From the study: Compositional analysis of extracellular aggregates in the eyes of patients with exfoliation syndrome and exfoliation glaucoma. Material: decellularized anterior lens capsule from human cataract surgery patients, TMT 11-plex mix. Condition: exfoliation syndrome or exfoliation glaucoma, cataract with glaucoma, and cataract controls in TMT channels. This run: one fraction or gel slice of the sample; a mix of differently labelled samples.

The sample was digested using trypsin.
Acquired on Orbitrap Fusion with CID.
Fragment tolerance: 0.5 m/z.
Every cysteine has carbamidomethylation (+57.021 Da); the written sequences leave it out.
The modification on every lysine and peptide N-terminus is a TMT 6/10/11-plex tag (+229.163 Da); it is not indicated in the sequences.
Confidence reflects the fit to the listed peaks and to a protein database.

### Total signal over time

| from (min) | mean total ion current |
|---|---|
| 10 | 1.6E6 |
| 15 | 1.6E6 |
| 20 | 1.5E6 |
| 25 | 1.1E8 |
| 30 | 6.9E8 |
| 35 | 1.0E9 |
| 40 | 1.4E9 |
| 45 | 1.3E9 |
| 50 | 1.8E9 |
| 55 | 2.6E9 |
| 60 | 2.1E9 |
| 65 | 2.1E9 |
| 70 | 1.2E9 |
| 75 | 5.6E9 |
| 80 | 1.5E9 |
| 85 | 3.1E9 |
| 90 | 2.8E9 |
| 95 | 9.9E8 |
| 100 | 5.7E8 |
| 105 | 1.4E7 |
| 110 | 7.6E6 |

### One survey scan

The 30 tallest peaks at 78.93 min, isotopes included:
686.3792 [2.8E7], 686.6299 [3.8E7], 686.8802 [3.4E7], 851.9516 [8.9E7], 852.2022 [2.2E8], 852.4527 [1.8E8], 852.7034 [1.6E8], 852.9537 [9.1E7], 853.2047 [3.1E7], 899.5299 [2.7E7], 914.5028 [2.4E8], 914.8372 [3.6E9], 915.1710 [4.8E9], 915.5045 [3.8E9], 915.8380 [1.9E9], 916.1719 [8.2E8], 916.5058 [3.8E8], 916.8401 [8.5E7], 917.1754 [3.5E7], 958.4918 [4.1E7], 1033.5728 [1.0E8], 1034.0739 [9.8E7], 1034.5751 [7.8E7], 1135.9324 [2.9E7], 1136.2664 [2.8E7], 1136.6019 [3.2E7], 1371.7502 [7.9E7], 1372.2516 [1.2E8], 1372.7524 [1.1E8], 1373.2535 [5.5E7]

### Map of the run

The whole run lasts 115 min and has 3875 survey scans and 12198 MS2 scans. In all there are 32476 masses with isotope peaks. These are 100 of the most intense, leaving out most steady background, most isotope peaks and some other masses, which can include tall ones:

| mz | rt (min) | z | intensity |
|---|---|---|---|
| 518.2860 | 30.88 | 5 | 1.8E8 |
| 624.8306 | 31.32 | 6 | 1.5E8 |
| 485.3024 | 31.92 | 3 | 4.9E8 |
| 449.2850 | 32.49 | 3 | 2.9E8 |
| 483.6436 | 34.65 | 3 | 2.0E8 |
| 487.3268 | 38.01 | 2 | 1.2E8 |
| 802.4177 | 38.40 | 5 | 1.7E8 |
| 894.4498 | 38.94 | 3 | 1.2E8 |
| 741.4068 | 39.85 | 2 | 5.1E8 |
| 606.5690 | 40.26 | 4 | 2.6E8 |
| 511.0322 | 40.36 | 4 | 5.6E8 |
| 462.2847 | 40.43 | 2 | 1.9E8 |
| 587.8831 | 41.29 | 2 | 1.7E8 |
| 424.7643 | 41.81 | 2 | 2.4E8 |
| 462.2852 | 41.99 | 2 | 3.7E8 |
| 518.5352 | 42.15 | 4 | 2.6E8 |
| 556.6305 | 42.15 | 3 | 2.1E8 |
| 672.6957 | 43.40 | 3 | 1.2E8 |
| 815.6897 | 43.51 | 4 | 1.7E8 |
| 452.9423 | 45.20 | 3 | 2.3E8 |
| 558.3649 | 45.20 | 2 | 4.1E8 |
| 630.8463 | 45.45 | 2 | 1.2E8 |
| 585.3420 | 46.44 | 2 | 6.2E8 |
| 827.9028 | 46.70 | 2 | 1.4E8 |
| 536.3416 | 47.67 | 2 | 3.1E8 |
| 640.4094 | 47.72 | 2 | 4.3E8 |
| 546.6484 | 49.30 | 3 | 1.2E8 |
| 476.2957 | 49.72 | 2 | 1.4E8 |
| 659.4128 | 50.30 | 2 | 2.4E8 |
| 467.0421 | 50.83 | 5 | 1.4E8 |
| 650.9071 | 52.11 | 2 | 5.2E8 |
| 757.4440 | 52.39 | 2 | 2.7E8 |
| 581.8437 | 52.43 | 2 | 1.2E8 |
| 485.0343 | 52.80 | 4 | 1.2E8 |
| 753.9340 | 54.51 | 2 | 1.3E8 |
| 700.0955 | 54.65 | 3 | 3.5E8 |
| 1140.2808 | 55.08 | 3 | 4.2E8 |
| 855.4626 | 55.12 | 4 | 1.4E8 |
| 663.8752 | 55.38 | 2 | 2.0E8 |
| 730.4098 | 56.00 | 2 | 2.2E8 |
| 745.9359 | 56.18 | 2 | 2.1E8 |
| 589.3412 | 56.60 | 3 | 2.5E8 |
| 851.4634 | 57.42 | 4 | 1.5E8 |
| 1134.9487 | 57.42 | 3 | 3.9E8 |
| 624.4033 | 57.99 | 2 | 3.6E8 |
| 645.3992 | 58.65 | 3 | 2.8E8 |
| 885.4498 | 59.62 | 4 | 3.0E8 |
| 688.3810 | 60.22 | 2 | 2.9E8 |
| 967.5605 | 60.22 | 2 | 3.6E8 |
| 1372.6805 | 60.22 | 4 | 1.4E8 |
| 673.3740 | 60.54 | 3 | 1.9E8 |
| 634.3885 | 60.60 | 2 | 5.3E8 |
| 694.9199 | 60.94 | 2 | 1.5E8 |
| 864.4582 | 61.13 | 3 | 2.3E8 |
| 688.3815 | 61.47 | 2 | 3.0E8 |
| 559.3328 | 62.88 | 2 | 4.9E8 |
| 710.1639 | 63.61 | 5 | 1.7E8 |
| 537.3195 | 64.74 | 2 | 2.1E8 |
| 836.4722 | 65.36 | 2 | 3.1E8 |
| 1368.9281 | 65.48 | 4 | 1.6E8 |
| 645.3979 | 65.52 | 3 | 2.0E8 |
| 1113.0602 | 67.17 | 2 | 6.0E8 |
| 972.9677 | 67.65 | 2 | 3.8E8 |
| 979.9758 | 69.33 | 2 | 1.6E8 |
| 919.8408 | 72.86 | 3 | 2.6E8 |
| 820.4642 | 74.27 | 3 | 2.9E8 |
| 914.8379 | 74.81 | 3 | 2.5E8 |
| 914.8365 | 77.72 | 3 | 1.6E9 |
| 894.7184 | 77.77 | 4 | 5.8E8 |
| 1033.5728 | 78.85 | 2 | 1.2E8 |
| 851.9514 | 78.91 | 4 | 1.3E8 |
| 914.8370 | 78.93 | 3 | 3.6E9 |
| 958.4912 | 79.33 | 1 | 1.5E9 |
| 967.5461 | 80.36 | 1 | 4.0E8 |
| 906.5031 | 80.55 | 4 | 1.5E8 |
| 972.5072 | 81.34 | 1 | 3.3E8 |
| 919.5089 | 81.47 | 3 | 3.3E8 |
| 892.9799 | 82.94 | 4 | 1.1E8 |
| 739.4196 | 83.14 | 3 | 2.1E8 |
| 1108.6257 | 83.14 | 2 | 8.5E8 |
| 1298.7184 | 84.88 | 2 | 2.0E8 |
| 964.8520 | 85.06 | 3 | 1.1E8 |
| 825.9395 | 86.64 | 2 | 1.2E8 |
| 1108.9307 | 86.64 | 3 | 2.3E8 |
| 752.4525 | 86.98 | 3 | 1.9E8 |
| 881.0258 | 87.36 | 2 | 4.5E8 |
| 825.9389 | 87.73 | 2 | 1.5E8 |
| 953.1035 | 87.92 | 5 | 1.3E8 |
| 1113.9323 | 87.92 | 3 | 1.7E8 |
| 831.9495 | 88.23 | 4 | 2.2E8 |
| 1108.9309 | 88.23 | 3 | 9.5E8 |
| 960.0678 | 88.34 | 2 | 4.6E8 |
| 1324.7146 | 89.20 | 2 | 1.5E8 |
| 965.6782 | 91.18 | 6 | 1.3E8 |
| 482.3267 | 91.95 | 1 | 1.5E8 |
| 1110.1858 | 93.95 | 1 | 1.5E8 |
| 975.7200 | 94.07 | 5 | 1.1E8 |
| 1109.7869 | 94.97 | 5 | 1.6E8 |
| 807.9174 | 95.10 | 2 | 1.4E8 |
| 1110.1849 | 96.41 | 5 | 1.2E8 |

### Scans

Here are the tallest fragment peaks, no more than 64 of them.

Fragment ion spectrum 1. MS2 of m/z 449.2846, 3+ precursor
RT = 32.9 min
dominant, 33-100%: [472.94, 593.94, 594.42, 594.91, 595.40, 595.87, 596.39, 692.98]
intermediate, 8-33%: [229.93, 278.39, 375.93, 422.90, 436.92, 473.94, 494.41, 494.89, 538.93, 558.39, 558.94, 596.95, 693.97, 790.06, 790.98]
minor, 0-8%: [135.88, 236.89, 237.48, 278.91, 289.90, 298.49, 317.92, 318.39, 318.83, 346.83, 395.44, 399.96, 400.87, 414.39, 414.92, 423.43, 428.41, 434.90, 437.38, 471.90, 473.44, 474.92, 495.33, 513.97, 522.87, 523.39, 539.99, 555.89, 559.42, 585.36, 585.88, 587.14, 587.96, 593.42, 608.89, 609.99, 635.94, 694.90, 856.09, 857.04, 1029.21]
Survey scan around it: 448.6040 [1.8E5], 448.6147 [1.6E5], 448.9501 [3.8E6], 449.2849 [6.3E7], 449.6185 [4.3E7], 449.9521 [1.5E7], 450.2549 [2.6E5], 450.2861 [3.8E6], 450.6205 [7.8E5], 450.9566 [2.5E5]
Putative IDs:
1. AVRPGYPK | 90%
Source protein: Vitronectin (VTN, P04004)
Assignments: 375.93 -> y1 | 472.94 -> y2 | 692.98 -> y4 | 790.06 -> y5 | 395.44 -> y5²⁺ | 473.44 -> y6²⁺ | 399.96 -> b2 | 278.39 -> b3²⁺ | 436.92 -> b6²⁺ | 538.93 -> b3-NH3 | 135.88 -> immonium Y | 539.99 -> b3-NH3 isotope | 693.97 -> y4 isotope | 790.98 -> y5 isotope

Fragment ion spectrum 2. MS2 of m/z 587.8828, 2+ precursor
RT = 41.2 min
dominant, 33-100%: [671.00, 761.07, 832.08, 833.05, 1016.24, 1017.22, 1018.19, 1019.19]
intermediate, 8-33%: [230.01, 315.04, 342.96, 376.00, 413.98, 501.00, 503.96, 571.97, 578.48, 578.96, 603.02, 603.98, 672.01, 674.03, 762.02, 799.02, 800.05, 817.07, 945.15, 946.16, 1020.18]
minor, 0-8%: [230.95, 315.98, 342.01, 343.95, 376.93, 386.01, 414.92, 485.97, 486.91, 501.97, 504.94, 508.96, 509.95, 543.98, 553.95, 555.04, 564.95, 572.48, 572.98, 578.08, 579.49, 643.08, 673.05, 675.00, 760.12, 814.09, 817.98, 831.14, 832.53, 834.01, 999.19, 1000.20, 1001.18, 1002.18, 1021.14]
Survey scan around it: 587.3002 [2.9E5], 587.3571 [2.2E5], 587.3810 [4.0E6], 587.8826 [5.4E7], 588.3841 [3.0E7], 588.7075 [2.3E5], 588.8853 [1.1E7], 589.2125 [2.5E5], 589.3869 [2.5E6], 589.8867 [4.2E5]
Putative IDs:
1. IASAVQK | 95%
Source protein: Laminin subunit gamma-1 (LAMC1, P11047) (or a close relative)
Assignments: 376.00 -> y1 | 503.96 -> y2 | 603.02 -> y3 | 674.03 -> y4 | 761.07 -> y5 | 832.08 -> y6 | 342.96 -> b1 | 413.98 -> b2 | 501.00 -> b3 | 571.97 -> b4 | 671.00 -> b5 | 799.02 -> b6 | 485.97 -> y2-H2O | 486.91 -> y2-NH3 | 814.09 -> y6-H2O | 553.95 -> b4-H2O | 315.04 -> a1 | 386.01 -> a2 | 543.98 -> a4 | 643.08 -> a5 | 578.48 -> prec-H2O²⁺ | 376.93 -> y1 isotope | 414.92 -> b2 isotope | 501.97 -> b3 isotope | 504.94 -> y2 isotope | 555.04 -> b4-H2O isotope | 603.98 -> y3 isotope | 672.01 -> b5 isotope | 675.00 -> y4 isotope | 762.02 -> y5 isotope | 800.05 -> b6 isotope

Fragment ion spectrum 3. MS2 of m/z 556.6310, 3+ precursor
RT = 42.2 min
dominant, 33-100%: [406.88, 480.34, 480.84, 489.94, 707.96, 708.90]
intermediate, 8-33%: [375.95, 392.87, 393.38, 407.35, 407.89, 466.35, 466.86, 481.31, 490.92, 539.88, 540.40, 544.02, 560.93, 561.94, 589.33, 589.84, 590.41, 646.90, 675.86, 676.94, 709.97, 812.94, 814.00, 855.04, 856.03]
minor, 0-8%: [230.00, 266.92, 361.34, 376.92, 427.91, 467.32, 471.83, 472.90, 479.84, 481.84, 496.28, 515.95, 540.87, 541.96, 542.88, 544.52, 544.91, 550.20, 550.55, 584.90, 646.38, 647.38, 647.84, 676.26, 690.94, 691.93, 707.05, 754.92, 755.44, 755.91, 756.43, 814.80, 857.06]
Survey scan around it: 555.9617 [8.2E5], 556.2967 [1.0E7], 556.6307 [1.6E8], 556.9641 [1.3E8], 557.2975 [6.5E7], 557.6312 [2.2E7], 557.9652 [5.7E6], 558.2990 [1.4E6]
Putative IDs:
1. QGTCHFFANK | 95%
Source protein: Collagen alpha-4(IV) chain (COL4A4, P53420)
Assignments: 375.95 -> y1 | 489.94 -> y2 | 560.93 -> y3 | 707.96 -> y4 | 855.04 -> y5 | 427.91 -> y5²⁺ | 515.95 -> b3 | 675.86 -> b4 | 812.94 -> b5 | 406.88 -> b5²⁺ | 480.34 -> b6²⁺ | 589.33 -> b8²⁺ | 472.90 -> y2-NH3 | 544.02 -> y3-NH3 | 376.92 -> y1 isotope | 490.92 -> y2 isotope | 708.90 -> y4 isotope | 814.00 -> b5 isotope | 856.03 -> y5 isotope

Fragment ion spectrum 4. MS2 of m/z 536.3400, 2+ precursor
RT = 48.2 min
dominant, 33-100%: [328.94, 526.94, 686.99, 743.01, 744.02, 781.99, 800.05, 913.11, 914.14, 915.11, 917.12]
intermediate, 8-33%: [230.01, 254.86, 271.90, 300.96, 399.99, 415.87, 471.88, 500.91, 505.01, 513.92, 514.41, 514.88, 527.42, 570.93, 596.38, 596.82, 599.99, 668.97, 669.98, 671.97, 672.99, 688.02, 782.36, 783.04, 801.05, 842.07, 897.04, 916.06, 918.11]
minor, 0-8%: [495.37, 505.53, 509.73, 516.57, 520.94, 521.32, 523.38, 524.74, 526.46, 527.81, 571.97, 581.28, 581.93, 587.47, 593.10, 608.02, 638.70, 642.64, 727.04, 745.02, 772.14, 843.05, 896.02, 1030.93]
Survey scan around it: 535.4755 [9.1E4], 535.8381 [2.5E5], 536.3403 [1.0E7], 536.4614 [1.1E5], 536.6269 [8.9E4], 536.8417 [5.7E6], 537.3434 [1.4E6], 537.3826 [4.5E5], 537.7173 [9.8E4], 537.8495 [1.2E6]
Putative IDs:
1. VATVSLPR | 95%
Source protein: Trypsin (P00761, Sus scrofa), a common contaminant
Assignments: 271.90 -> y2 | 471.88 -> y4 | 570.93 -> y5 | 671.97 -> y6 | 743.01 -> y7 | 328.94 -> b1 | 399.99 -> b2 | 500.91 -> b3 | 599.99 -> b4 | 686.99 -> b5 | 800.05 -> b6 | 254.86 -> y2-NH3 | 581.93 -> b4-H2O | 668.97 -> b5-H2O | 300.96 -> a1 | 772.14 -> a6 | 526.94 -> prec-H2O²⁺ | 669.98 -> b5-H2O isotope | 672.99 -> y6 isotope | 688.02 -> b5 isotope | 744.02 -> y7 isotope | 801.05 -> b6 isotope

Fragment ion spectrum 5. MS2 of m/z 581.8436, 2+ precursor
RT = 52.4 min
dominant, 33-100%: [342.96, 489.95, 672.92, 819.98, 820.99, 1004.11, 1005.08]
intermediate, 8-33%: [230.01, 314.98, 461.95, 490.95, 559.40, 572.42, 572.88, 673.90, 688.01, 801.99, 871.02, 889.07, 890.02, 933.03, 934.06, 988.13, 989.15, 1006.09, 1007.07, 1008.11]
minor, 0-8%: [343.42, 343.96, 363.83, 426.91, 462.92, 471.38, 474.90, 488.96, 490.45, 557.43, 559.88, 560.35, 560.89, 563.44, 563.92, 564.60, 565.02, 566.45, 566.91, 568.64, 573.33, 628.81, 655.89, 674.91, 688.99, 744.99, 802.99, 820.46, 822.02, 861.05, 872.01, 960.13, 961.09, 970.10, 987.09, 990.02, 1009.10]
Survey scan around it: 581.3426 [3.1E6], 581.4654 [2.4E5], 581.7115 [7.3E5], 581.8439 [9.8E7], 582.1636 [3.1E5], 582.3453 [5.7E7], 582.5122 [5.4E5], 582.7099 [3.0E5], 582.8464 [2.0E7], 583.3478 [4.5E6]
Putative IDs:
1. LFPTGGSVR | 95%
Source protein: Laminin subunit alpha-5 (LAMA5, O15230)
Assignments: 474.90 -> y5 | 672.92 -> y7 | 819.98 -> y8 | 342.96 -> b1 | 489.95 -> b2 | 688.01 -> b4 | 744.99 -> b5 | 801.99 -> b6 | 889.07 -> b7 | 988.13 -> b8 | 655.89 -> y7-NH3 | 871.02 -> b7-H2O | 970.10 -> b8-H2O | 314.98 -> a1 | 461.95 -> a2 | 572.42 -> prec-H2O²⁺ | 673.90 -> y7 isotope | 688.99 -> b4 isotope | 872.01 -> b7-H2O isotope | 890.02 -> b7 isotope | 989.15 -> b8 isotope

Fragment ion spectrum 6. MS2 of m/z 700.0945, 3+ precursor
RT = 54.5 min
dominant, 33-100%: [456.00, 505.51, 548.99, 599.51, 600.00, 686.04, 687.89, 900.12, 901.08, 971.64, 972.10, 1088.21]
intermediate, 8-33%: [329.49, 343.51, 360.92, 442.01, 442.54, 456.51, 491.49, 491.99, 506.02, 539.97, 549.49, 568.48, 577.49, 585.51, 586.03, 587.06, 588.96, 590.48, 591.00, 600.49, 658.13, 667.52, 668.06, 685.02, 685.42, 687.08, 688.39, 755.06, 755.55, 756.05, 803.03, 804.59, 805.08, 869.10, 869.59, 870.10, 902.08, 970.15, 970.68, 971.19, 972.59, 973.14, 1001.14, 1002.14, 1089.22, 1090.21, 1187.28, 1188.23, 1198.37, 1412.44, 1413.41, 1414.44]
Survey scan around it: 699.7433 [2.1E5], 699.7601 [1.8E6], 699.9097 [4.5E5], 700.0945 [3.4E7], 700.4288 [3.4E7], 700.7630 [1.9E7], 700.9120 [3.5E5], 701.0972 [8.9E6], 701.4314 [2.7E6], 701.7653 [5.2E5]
Putative IDs:
1. KVPQVSTPTLVEVSR | 99%
Source protein: Albumin (ALB, P02769, Bos taurus), a common contaminant
Assignments: 360.92 -> y3 | 588.96 -> y5 | 803.03 -> y7 | 900.12 -> y8 | 1001.14 -> y9 | 1088.21 -> y10 | 1187.28 -> y11 | 1412.44 -> y13 | 587.06 -> b1 | 686.04 -> b2 | 343.51 -> b2²⁺ | 456.00 -> b4²⁺ | 505.51 -> b5²⁺ | 548.99 -> b6²⁺ | 1198.37 -> b7 | 599.51 -> b7²⁺ | 804.59 -> b11²⁺ | 869.59 -> b12²⁺ | 685.02 -> y6-NH3 | 668.06 -> b2-H2O | 658.13 -> y12²⁺ or a2 | 755.06 -> b10²⁺ or a3 | 687.08 -> b2 isotope | 901.08 -> y8 isotope | 1002.14 -> y9 isotope | 1089.22 -> y10 isotope | 1188.23 -> y11 isotope | 1413.41 -> y13 isotope

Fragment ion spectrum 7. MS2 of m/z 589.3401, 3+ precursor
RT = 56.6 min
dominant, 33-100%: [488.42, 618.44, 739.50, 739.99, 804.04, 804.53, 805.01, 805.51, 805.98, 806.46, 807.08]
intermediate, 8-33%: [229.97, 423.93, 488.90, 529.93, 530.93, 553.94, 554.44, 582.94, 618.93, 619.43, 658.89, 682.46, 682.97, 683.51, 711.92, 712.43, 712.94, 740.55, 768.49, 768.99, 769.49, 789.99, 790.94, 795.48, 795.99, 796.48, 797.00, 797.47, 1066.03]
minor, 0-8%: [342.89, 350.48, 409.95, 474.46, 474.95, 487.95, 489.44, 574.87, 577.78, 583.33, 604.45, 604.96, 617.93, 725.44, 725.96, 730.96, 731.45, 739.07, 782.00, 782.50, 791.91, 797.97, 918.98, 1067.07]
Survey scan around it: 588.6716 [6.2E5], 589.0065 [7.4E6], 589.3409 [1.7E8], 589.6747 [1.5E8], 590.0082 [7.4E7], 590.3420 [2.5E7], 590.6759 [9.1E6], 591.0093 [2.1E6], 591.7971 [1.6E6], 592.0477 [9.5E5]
Putative IDs:
1. IKFEMEQNLR | 99%
Source protein: Keratin, type I cytoskeletal 9 (KRT9, P35527) (or a close relative), a common contaminant
Assignments: 712.43 -> y9²⁺ | 488.90 -> b4²⁺ | 554.44 -> b5²⁺ | 618.93 -> b6²⁺ | 682.97 -> b7²⁺ | 739.99 -> b8²⁺ | 796.48 -> b9²⁺ | 682.46 -> b2-H2O | 730.96 -> b8-H2O²⁺

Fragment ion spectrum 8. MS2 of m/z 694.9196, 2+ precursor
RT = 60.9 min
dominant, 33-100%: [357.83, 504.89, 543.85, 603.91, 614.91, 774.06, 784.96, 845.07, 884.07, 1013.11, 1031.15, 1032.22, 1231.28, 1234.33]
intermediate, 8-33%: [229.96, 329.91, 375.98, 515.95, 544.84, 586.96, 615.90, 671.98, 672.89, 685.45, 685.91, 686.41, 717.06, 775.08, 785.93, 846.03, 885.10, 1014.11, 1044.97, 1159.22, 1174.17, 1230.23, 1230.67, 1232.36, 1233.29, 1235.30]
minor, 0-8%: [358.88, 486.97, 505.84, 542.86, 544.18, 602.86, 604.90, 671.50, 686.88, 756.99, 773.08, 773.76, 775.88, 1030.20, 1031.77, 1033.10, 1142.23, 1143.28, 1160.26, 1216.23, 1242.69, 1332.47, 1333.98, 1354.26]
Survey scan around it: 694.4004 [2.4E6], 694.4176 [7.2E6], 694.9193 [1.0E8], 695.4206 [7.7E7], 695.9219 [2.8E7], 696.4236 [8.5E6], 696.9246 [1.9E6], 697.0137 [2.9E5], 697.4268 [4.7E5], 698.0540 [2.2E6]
Putative IDs:
1. QWAGLVEK | 98%
Source protein: Apolipoprotein E (APOE, P02649)
Assignments: 375.98 -> y1 | 504.89 -> y2 | 603.91 -> y3 | 717.06 -> y4 | 774.06 -> y5 | 845.07 -> y6 | 1031.15 -> y7 | 357.83 -> b1 | 543.85 -> b2 | 614.91 -> b3 | 671.98 -> b4 | 784.96 -> b5 | 884.07 -> b6 | 1013.11 -> b7 | 486.97 -> y2-H2O | 329.91 -> a1 | 515.95 -> a2 | 586.96 -> a3 or y3-NH3 | 685.91 -> prec-H2O²⁺ | 505.84 -> y2 isotope | 604.90 -> y3 isotope | 615.90 -> b3 isotope | 672.89 -> b4 isotope | 775.08 -> y5 isotope | 785.93 -> b5 isotope | 846.03 -> y6 isotope | 885.10 -> b6 isotope | 1014.11 -> b7 isotope

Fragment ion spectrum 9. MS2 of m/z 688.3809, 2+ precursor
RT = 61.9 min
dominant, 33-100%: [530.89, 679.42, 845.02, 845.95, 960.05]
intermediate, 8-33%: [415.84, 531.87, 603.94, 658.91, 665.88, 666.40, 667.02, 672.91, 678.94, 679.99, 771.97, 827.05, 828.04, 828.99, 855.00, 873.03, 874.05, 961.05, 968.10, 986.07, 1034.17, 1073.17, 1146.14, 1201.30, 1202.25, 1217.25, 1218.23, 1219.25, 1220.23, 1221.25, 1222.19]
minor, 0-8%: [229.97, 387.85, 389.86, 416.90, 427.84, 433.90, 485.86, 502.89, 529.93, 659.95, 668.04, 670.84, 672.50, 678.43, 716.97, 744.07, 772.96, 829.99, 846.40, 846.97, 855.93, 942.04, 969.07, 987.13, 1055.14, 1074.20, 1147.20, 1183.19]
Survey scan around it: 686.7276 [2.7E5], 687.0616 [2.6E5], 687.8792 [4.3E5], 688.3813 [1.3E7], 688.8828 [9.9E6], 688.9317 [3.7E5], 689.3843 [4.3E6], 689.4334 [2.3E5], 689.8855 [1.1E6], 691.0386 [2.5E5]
Putative IDs:
1. WDQLTLSQR | 99%
Source protein: Metalloproteinase inhibitor 3 (TIMP3, P35625)
Assignments: 389.86 -> y3 | 603.94 -> y5 | 716.97 -> y6 | 845.02 -> y7 | 960.05 -> y8 | 415.84 -> b1 | 530.89 -> b2 | 658.91 -> b3 | 771.97 -> b4 | 873.03 -> b5 | 986.07 -> b6 | 1073.17 -> b7 | 1201.30 -> b8 | 485.86 -> y4-NH3 | 827.05 -> y7-H2O | 828.04 -> y7-NH3 | 942.04 -> y8-H2O | 855.00 -> b5-H2O | 968.10 -> b6-H2O | 1055.14 -> b7-H2O | 1183.19 -> b8-H2O | 387.85 -> a1 | 744.07 -> a4 | 679.42 -> prec-H2O²⁺ | 531.87 -> b2 isotope | 659.95 -> b3 isotope | 772.96 -> b4 isotope | 828.99 -> y7-NH3 isotope | 845.95 -> y7 isotope | 874.05 -> b5 isotope | 961.05 -> y8 isotope | 987.13 -> b6 isotope | 1074.20 -> b7 isotope | 1202.25 -> b8 isotope

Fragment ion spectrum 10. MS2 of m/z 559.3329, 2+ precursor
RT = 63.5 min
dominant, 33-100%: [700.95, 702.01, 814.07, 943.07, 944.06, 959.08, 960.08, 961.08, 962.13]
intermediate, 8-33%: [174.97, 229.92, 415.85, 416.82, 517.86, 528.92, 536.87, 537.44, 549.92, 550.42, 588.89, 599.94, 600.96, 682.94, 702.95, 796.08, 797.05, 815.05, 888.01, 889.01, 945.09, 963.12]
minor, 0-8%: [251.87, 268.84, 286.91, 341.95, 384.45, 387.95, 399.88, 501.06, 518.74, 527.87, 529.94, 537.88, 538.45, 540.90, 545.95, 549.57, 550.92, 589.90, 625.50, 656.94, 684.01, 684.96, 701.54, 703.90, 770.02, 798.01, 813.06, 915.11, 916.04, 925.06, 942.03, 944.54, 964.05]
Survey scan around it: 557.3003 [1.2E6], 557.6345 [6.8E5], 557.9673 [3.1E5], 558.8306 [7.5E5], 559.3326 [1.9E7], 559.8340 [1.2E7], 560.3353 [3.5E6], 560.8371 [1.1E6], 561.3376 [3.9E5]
Putative IDs:
1. WLATIER | 95%
Source protein: Collagen alpha-1(IV) chain (COL4A1, P02462)
Assignments: 416.82 -> y3 | 517.86 -> y4 | 588.89 -> y5 | 702.01 -> y6 | 415.85 -> b1 | 528.92 -> b2 | 599.94 -> b3 | 700.95 -> b4 | 814.07 -> b5 | 943.07 -> b6 | 399.88 -> y3-NH3 | 682.94 -> b4-H2O | 796.08 -> b5-H2O | 925.06 -> b6-H2O | 387.95 -> a1 | 549.92 -> prec-H2O²⁺ | 518.74 -> y4 isotope | 529.94 -> b2 isotope | 589.90 -> y5 isotope | 600.96 -> b3 isotope | 702.95 -> y6 isotope | 797.05 -> b5-H2O isotope | 815.05 -> b5 isotope | 944.06 -> b6 isotope

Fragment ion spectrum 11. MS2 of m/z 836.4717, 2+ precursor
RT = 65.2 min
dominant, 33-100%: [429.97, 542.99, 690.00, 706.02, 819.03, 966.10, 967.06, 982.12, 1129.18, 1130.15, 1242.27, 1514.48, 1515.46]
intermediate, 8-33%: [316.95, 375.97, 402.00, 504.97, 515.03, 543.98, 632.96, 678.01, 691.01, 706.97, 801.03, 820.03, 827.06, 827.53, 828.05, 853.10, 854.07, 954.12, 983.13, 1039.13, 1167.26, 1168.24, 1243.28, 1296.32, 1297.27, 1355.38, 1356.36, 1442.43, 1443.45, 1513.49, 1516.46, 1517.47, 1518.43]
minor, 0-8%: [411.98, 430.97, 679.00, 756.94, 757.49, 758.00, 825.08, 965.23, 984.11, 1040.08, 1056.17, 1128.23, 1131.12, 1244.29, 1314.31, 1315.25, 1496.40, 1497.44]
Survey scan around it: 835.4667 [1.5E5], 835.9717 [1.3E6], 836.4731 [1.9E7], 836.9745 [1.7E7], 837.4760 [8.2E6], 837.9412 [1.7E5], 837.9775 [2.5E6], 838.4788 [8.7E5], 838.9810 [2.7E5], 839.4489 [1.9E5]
Putative IDs:
1. SLLYFEGQEK | 99%
Source protein: Collagen alpha-2(IV) chain (COL4A2, P08572)
Assignments: 375.97 -> y1 | 504.97 -> y2 | 632.96 -> y3 | 690.00 -> y4 | 819.03 -> y5 | 966.10 -> y6 | 1129.18 -> y7 | 1242.27 -> y8 | 1355.38 -> y9 | 316.95 -> b1 | 429.97 -> b2 | 542.99 -> b3 | 706.02 -> b4 | 853.10 -> b5 | 982.12 -> b6 | 1039.13 -> b7 | 1167.26 -> b8 | 1296.32 -> b9 | 801.03 -> y5-H2O | 411.98 -> b2-H2O | 965.23 -> b6-NH3 | 402.00 -> a2 | 515.03 -> a3 | 825.08 -> a5 | 678.01 -> y9²⁺ or a4 | 827.06 -> prec-H2O²⁺ | 430.97 -> b2 isotope | 543.98 -> b3 isotope | 691.01 -> y4 isotope | 706.97 -> b4 isotope | 820.03 -> y5 isotope | 854.07 -> b5 isotope | 967.06 -> y6 isotope | 983.13 -> b6 isotope | 1040.08 -> b7 isotope | 1130.15 -> y7 isotope | 1168.24 -> b8 isotope | 1243.28 -> y8 isotope | 1297.27 -> b9 isotope | 1356.36 -> y9 isotope

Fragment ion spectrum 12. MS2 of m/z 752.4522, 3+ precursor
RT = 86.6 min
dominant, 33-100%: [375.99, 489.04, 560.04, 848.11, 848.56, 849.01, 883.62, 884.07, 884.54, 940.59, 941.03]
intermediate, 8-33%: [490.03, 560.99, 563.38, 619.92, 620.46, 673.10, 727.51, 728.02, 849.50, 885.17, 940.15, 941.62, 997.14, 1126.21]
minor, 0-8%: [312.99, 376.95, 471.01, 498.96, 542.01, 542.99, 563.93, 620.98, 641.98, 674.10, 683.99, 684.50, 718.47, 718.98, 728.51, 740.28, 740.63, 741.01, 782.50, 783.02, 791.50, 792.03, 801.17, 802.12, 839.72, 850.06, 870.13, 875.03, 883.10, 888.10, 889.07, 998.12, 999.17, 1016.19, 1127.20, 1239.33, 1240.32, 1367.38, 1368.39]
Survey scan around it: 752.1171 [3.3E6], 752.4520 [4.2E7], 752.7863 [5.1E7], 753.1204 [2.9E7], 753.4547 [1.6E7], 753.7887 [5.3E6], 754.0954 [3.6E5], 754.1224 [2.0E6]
Putative IDs:
1. NVQALEIELQSQLALK | 99%
Source protein: Keratin, type I cytoskeletal 10 (KRT10, P13645) (or a close relative), a common contaminant
Assignments: 375.99 -> y1 | 489.04 -> y2 | 560.04 -> y3 | 673.10 -> y4 | 801.17 -> y5 | 888.10 -> y6 | 1016.19 -> y7 | 641.98 -> b4 | 997.14 -> b7 | 1126.21 -> b8 | 563.38 -> b8²⁺ | 1239.33 -> b9 | 619.92 -> b9²⁺ | 1367.38 -> b10 | 727.51 -> b11²⁺ | 848.11 -> b13²⁺ | 883.62 -> b14²⁺ | 940.59 -> b15²⁺ | 471.01 -> y2-H2O | 542.01 -> y3-H2O | 376.95 -> y1 isotope | 490.03 -> y2 isotope | 560.99 -> y3 isotope | 674.10 -> y4 isotope | 802.12 -> y5 isotope | 889.07 -> y6 isotope | 998.12 -> b7 isotope | 1127.20 -> b8 isotope | 1240.32 -> b9 isotope | 1368.39 -> b10 isotope

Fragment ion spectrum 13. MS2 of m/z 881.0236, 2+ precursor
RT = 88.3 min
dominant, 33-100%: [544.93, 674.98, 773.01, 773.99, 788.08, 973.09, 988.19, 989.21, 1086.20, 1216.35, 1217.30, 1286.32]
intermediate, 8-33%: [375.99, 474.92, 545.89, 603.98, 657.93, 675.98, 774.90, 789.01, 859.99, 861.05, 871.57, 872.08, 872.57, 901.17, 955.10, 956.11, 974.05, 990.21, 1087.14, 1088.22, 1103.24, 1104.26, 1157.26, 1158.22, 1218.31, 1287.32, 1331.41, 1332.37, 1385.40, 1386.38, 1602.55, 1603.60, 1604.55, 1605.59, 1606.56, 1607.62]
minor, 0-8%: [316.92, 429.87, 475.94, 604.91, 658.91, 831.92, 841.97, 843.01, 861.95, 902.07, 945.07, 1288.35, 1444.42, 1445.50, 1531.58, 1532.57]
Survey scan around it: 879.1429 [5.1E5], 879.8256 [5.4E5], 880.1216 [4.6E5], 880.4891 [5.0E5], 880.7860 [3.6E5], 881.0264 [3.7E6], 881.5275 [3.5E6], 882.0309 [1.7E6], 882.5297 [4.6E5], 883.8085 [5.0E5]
Putative IDs:
1. SLDLDSIIAEVK | 99%
Source protein: Keratin, type II cytoskeletal 1 (KRT1, P04264) (or a close relative), a common contaminant
Assignments: 375.99 -> y1 | 474.92 -> y2 | 603.98 -> y3 | 674.98 -> y4 | 788.08 -> y5 | 901.17 -> y6 | 988.19 -> y7 | 1103.24 -> y8 | 1216.35 -> y9 | 1331.41 -> y10 | 1444.42 -> y11 | 316.92 -> b1 | 429.87 -> b2 | 544.93 -> b3 | 657.93 -> b4 | 773.01 -> b5 | 859.99 -> b6 | 973.09 -> b7 | 1086.20 -> b8 | 1157.26 -> b9 | 1286.32 -> b10 | 1385.40 -> b11 | 841.97 -> b6-H2O | 955.10 -> b7-H2O | 945.07 -> a7 | 871.57 -> prec-H2O²⁺ | 475.94 -> y2 isotope | 545.89 -> b3 isotope | 604.91 -> y3 isotope | 658.91 -> b4 isotope | 675.98 -> y4 isotope | 773.99 -> b5 isotope | 789.01 -> y5 isotope | 843.01 -> b6-H2O isotope | 861.05 -> b6 isotope | 902.07 -> y6 isotope | 956.11 -> b7-H2O isotope | 974.05 -> b7 isotope | 989.21 -> y7 isotope | 1087.14 -> b8 isotope | 1104.26 -> y8 isotope | 1158.22 -> b9 isotope | 1217.30 -> y9 isotope | 1287.32 -> b10 isotope | 1332.37 -> y10 isotope | 1386.38 -> b11 isotope | 1445.50 -> y11 isotope

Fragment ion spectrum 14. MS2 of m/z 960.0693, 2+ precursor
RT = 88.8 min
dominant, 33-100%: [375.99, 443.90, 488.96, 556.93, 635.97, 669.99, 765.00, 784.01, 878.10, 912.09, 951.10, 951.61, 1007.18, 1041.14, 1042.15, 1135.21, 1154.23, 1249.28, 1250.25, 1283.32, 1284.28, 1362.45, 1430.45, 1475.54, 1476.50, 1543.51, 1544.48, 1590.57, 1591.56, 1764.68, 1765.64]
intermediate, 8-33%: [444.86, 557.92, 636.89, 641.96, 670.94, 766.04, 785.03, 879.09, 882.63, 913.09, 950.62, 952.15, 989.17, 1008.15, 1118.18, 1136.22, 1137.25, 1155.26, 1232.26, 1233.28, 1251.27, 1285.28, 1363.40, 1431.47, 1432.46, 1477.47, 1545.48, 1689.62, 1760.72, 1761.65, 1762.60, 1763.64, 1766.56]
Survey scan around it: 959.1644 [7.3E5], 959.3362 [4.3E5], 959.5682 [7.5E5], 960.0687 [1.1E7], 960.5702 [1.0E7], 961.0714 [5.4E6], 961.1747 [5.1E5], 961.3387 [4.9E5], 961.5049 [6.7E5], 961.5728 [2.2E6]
Putative IDs:
1. VDLLNQEIEFLK | 99%
Source protein: Keratin, type II cytoskeletal 2 epidermal (KRT2, P35908) (or a close relative), a common contaminant
Assignments: 375.99 -> y1 | 488.96 -> y2 | 635.97 -> y3 | 765.00 -> y4 | 878.10 -> y5 | 1007.18 -> y6 | 1135.21 -> y7 | 1249.28 -> y8 | 1362.45 -> y9 | 1475.54 -> y10 | 1590.57 -> y11 | 443.90 -> b2 | 556.93 -> b3 | 669.99 -> b4 | 784.01 -> b5 | 912.09 -> b6 | 1041.14 -> b7 | 1154.23 -> b8 | 1283.32 -> b9 | 1430.45 -> b10 | 1543.51 -> b11 | 989.17 -> y6-H2O | 1118.18 -> y7-NH3 | 1232.26 -> y8-NH3 | 641.96 -> a4 | 951.10 -> prec-H2O²⁺ | 444.86 -> b2 isotope | 557.92 -> b3 isotope | 636.89 -> y3 isotope | 670.94 -> b4 isotope | 785.03 -> b5 isotope | 879.09 -> y5 isotope | 913.09 -> b6 isotope | 1008.15 -> y6 isotope | 1042.15 -> b7 isotope | 1155.26 -> b8 isotope | 1233.28 -> y8-NH3 isotope | 1250.25 -> y8 isotope | 1284.28 -> b9 isotope | 1363.40 -> y9 isotope | 1431.47 -> b10 isotope | 1476.50 -> y10 isotope | 1544.48 -> b11 isotope | 1591.56 -> y11 isotope

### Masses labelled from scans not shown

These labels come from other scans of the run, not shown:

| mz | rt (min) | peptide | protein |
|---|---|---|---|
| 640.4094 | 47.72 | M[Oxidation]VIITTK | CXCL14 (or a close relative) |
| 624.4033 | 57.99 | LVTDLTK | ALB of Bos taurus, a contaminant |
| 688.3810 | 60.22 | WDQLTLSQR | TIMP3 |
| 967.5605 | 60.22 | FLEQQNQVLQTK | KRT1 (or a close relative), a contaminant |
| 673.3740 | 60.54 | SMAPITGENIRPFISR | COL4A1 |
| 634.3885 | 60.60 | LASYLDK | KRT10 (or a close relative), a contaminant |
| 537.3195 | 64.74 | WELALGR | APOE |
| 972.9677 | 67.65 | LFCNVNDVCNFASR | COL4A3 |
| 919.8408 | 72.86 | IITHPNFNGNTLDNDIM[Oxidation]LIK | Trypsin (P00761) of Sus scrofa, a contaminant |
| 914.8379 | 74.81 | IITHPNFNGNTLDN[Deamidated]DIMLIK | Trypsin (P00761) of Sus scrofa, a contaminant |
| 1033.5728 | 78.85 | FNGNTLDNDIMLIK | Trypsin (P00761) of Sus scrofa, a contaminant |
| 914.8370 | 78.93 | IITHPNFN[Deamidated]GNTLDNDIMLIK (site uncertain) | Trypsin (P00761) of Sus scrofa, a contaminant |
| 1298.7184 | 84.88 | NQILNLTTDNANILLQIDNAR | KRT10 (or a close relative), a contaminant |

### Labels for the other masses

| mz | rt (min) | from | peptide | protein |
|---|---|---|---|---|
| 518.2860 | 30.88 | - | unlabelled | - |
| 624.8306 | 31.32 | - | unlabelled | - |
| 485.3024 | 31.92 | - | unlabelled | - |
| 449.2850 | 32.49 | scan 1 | AVRPGYPK | VTN |
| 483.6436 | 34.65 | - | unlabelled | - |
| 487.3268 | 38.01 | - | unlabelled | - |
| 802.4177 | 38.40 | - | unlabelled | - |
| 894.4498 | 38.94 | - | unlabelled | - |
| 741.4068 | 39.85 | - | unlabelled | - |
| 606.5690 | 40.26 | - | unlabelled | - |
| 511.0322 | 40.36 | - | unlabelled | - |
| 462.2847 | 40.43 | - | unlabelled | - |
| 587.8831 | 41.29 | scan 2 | IASAVQK | LAMC1 (or a close relative) |
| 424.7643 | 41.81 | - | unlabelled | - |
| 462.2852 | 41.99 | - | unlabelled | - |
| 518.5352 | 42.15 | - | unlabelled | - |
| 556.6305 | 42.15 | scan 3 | QGTCHFFANK | COL4A4 |
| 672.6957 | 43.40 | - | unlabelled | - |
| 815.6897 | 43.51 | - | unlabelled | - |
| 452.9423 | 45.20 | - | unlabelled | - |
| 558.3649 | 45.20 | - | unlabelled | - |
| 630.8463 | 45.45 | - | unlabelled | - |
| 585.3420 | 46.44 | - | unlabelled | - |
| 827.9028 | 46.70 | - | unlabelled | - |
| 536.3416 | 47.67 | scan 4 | VATVSLPR | Trypsin (P00761) of Sus scrofa, a contaminant |
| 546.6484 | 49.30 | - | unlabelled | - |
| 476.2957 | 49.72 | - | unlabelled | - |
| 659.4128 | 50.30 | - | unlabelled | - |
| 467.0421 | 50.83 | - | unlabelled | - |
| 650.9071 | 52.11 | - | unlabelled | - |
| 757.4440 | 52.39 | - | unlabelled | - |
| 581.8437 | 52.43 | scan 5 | LFPTGGSVR | LAMA5 |
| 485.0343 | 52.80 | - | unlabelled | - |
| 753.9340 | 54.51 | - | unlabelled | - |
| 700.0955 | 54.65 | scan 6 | KVPQVSTPTLVEVSR | ALB of Bos taurus, a contaminant |
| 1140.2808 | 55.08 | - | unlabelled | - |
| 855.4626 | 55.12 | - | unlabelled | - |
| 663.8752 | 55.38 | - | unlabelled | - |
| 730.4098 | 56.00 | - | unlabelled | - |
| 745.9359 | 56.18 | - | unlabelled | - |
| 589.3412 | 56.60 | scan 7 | IKFEMEQNLR | KRT9 (or a close relative), a contaminant |
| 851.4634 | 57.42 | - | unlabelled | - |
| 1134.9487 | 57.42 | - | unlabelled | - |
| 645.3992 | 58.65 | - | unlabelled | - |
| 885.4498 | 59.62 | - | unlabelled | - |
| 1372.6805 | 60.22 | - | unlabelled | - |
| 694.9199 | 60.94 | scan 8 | QWAGLVEK | APOE |
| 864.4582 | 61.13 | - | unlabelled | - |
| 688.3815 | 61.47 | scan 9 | WDQLTLSQR | TIMP3 |
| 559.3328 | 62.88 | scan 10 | WLATIER | COL4A1 |
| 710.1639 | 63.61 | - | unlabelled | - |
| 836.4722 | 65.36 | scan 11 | SLLYFEGQEK | COL4A2 |
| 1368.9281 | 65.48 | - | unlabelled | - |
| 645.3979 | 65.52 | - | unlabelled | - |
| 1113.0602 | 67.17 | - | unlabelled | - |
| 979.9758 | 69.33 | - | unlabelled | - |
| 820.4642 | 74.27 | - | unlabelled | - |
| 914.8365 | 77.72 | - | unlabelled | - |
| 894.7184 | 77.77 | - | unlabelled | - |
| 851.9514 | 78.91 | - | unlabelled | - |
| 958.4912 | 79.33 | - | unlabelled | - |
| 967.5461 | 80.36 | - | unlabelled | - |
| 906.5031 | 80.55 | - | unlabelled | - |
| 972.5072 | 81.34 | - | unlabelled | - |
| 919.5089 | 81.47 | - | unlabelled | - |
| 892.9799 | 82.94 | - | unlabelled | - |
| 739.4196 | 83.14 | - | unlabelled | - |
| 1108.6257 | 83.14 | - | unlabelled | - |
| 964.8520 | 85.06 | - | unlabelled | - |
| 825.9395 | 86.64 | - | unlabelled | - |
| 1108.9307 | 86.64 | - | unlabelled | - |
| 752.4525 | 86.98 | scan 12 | NVQALEIELQSQLALK | KRT10 (or a close relative), a contaminant |
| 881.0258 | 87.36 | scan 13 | SLDLDSIIAEVK | KRT1 (or a close relative), a contaminant |
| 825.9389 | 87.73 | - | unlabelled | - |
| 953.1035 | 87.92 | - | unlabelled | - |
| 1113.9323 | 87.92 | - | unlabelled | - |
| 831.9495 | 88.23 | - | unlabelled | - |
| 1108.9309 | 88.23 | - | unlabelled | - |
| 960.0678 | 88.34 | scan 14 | VDLLNQEIEFLK | KRT2 (or a close relative), a contaminant |
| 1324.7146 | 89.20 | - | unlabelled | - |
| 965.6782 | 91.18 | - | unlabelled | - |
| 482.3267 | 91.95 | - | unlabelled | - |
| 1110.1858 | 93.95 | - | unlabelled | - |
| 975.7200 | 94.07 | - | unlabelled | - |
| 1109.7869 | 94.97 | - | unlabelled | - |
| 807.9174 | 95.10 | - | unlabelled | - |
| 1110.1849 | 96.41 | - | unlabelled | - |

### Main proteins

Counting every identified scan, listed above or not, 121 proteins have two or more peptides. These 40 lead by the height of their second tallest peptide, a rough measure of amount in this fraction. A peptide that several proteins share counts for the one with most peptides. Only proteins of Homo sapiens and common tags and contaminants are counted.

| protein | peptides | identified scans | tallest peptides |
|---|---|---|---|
| Keratin, type II cytoskeletal 1 (KRT1, P04264), a common contaminant | 28 | 49 | 4.5E8 3.6E8 6.0E7 |
| Albumin (ALB, P02769, Bos taurus), a common contaminant | 17 | 28 | 3.6E8 3.5E8 4.1E7 |
| Trypsin (P00761, Sus scrofa), a common contaminant | 10 | 77 | 3.6E9 3.1E8 1.2E8 |
| Keratin, type I cytoskeletal 10 (KRT10, P13645), a common contaminant | 23 | 69 | 5.3E8 2.0E8 1.9E8 |
| Collagen alpha-1(IV) chain (COL4A1, P02462) | 18 | 47 | 4.9E8 1.9E8 6.7E7 |
| Apolipoprotein E (APOE, P02649) | 6 | 10 | 2.1E8 1.5E8 2.4E6 |
| Metalloproteinase inhibitor 3 (TIMP3, P35625) | 15 | 47 | 3.0E8 1.0E8 3.6E7 |
| Laminin subunit alpha-5 (LAMA5, O15230) | 20 | 37 | 1.2E8 8.1E7 5.2E7 |
| Vitronectin (VTN, P04004) | 9 | 15 | 2.9E8 6.1E7 5.9E7 |
| Collagen alpha-4(IV) chain (COL4A4, P53420) | 7 | 9 | 2.1E8 5.8E7 7.2E6 |
| Carboxypeptidase A6 (CPA6, Q8N4T0) | 7 | 8 | 7.2E7 5.8E7 1.9E7 |
| C-X-C motif chemokine 14 (CXCL14, O95715) | 3 | 8 | 4.3E8 5.7E7 4.1E5 |
| Laminin subunit gamma-1 (LAMC1, P11047) | 7 | 10 | 1.7E8 4.2E7 2.6E7 |
| Collagen alpha-3(IV) chain (COL4A3, Q01955) | 10 | 31 | 3.8E8 4.1E7 4.0E7 |
| Collagen alpha-2(IV) chain (COL4A2, P08572) | 25 | 35 | 3.1E8 3.8E7 2.6E7 |
| Fibrillin-1 (FBN1, P35555) | 12 | 13 | 3.8E7 3.2E7 6.9E6 |
| Basement membrane-specific heparan sulfate proteoglycan core protein (HSPG2, P98160) | 20 | 22 | 5.8E7 3.1E7 2.9E7 |
| Keratin, type II cytoskeletal 2 epidermal (KRT2, P35908), a common contaminant | 17 | 19 | 4.6E8 3.0E7 2.6E7 |
| Nidogen-1 (NID1, P14543) | 11 | 15 | 8.7E7 2.9E7 2.0E7 |
| Keratin, type I cytoskeletal 9 (KRT9, P35527), a common contaminant | 10 | 15 | 2.5E8 2.3E7 9.4E6 |
| Nidogen-2 (NID2, Q14112) | 3 | 3 | 2.4E7 2.1E7 9.0E6 |
| Keratin, type II cytoskeletal 6A (KRT6A, P02538) (or a close relative), a common contaminant | 8 | 8 | 3.4E7 1.9E7 2.7E6 |
| Transforming growth factor-beta-induced protein ig-h3 (TGFBI, Q15582) | 9 | 16 | 4.2E7 1.7E7 1.6E7 |
| Alpha-enolase (ENO1, P06733) | 7 | 8 | 2.0E7 1.5E7 9.9E6 |
| Fructose-bisphosphate aldolase A (ALDOA, P04075) | 5 | 6 | 1.6E7 1.5E7 5.5E6 |
| Collagen alpha-1(XVIII) chain (COL18A1, P39060) | 3 | 3 | 3.9E7 1.5E7 6.8E6 |
| Vimentin (VIM, P08670) | 3 | 4 | 1.7E7 1.4E7 6.3E6 |
| Keratin, type I cytoskeletal 16 (KRT16, P08779), a common contaminant | 5 | 8 | 1.6E7 1.3E7 2.1E6 |
| Albumin (ALB, P02768) | 3 | 3 | 1.8E7 1.3E7 1.0E7 |
| Actin, cytoplasmic 2 (ACTG1, P63261) (or a close relative) | 3 | 5 | 3.0E7 1.0E7 3.6E5 |
| Vitamin D-binding protein (GC, Q3MHN5, Bos taurus), a common contaminant | 4 | 4 | 1.3E7 9.8E6 4.8E6 |
| Laminin subunit beta-2 (LAMB2, P55268) | 10 | 14 | 6.6E7 9.6E6 8.2E6 |
| Prostaglandin-H2 D-isomerase (PTGDS, P41222) | 6 | 7 | 2.0E7 9.3E6 5.0E6 |
| Desmoplakin (DSP, P15924) | 7 | 7 | 1.1E7 9.0E6 5.2E6 |
| Annexin A2 (ANXA2, P07355) | 3 | 3 | 4.2E7 8.7E6 3.2E6 |
| C-type lectin domain family 18 member A (CLEC18A, A5D8T8) (or a close relative) | 5 | 7 | 1.2E7 8.6E6 6.6E6 |
| Alpha-2-HS-glycoprotein (AHSG, P12763, Bos taurus), a common contaminant | 2 | 4 | 3.2E7 8.6E6 |
| Alpha-1-antiproteinase (SERPINA1, P34955, Bos taurus), a common contaminant | 6 | 7 | 9.2E7 7.9E6 4.1E6 |
| Keratin, type II cytoskeletal 5 (KRT5, P13647), a common contaminant | 3 | 4 | 2.2E7 7.7E6 5.7E6 |
| Glyceraldehyde-3-phosphate dehydrogenase (GAPDH, P04406) | 5 | 6 | 1.6E7 7.5E6 1.9E6 |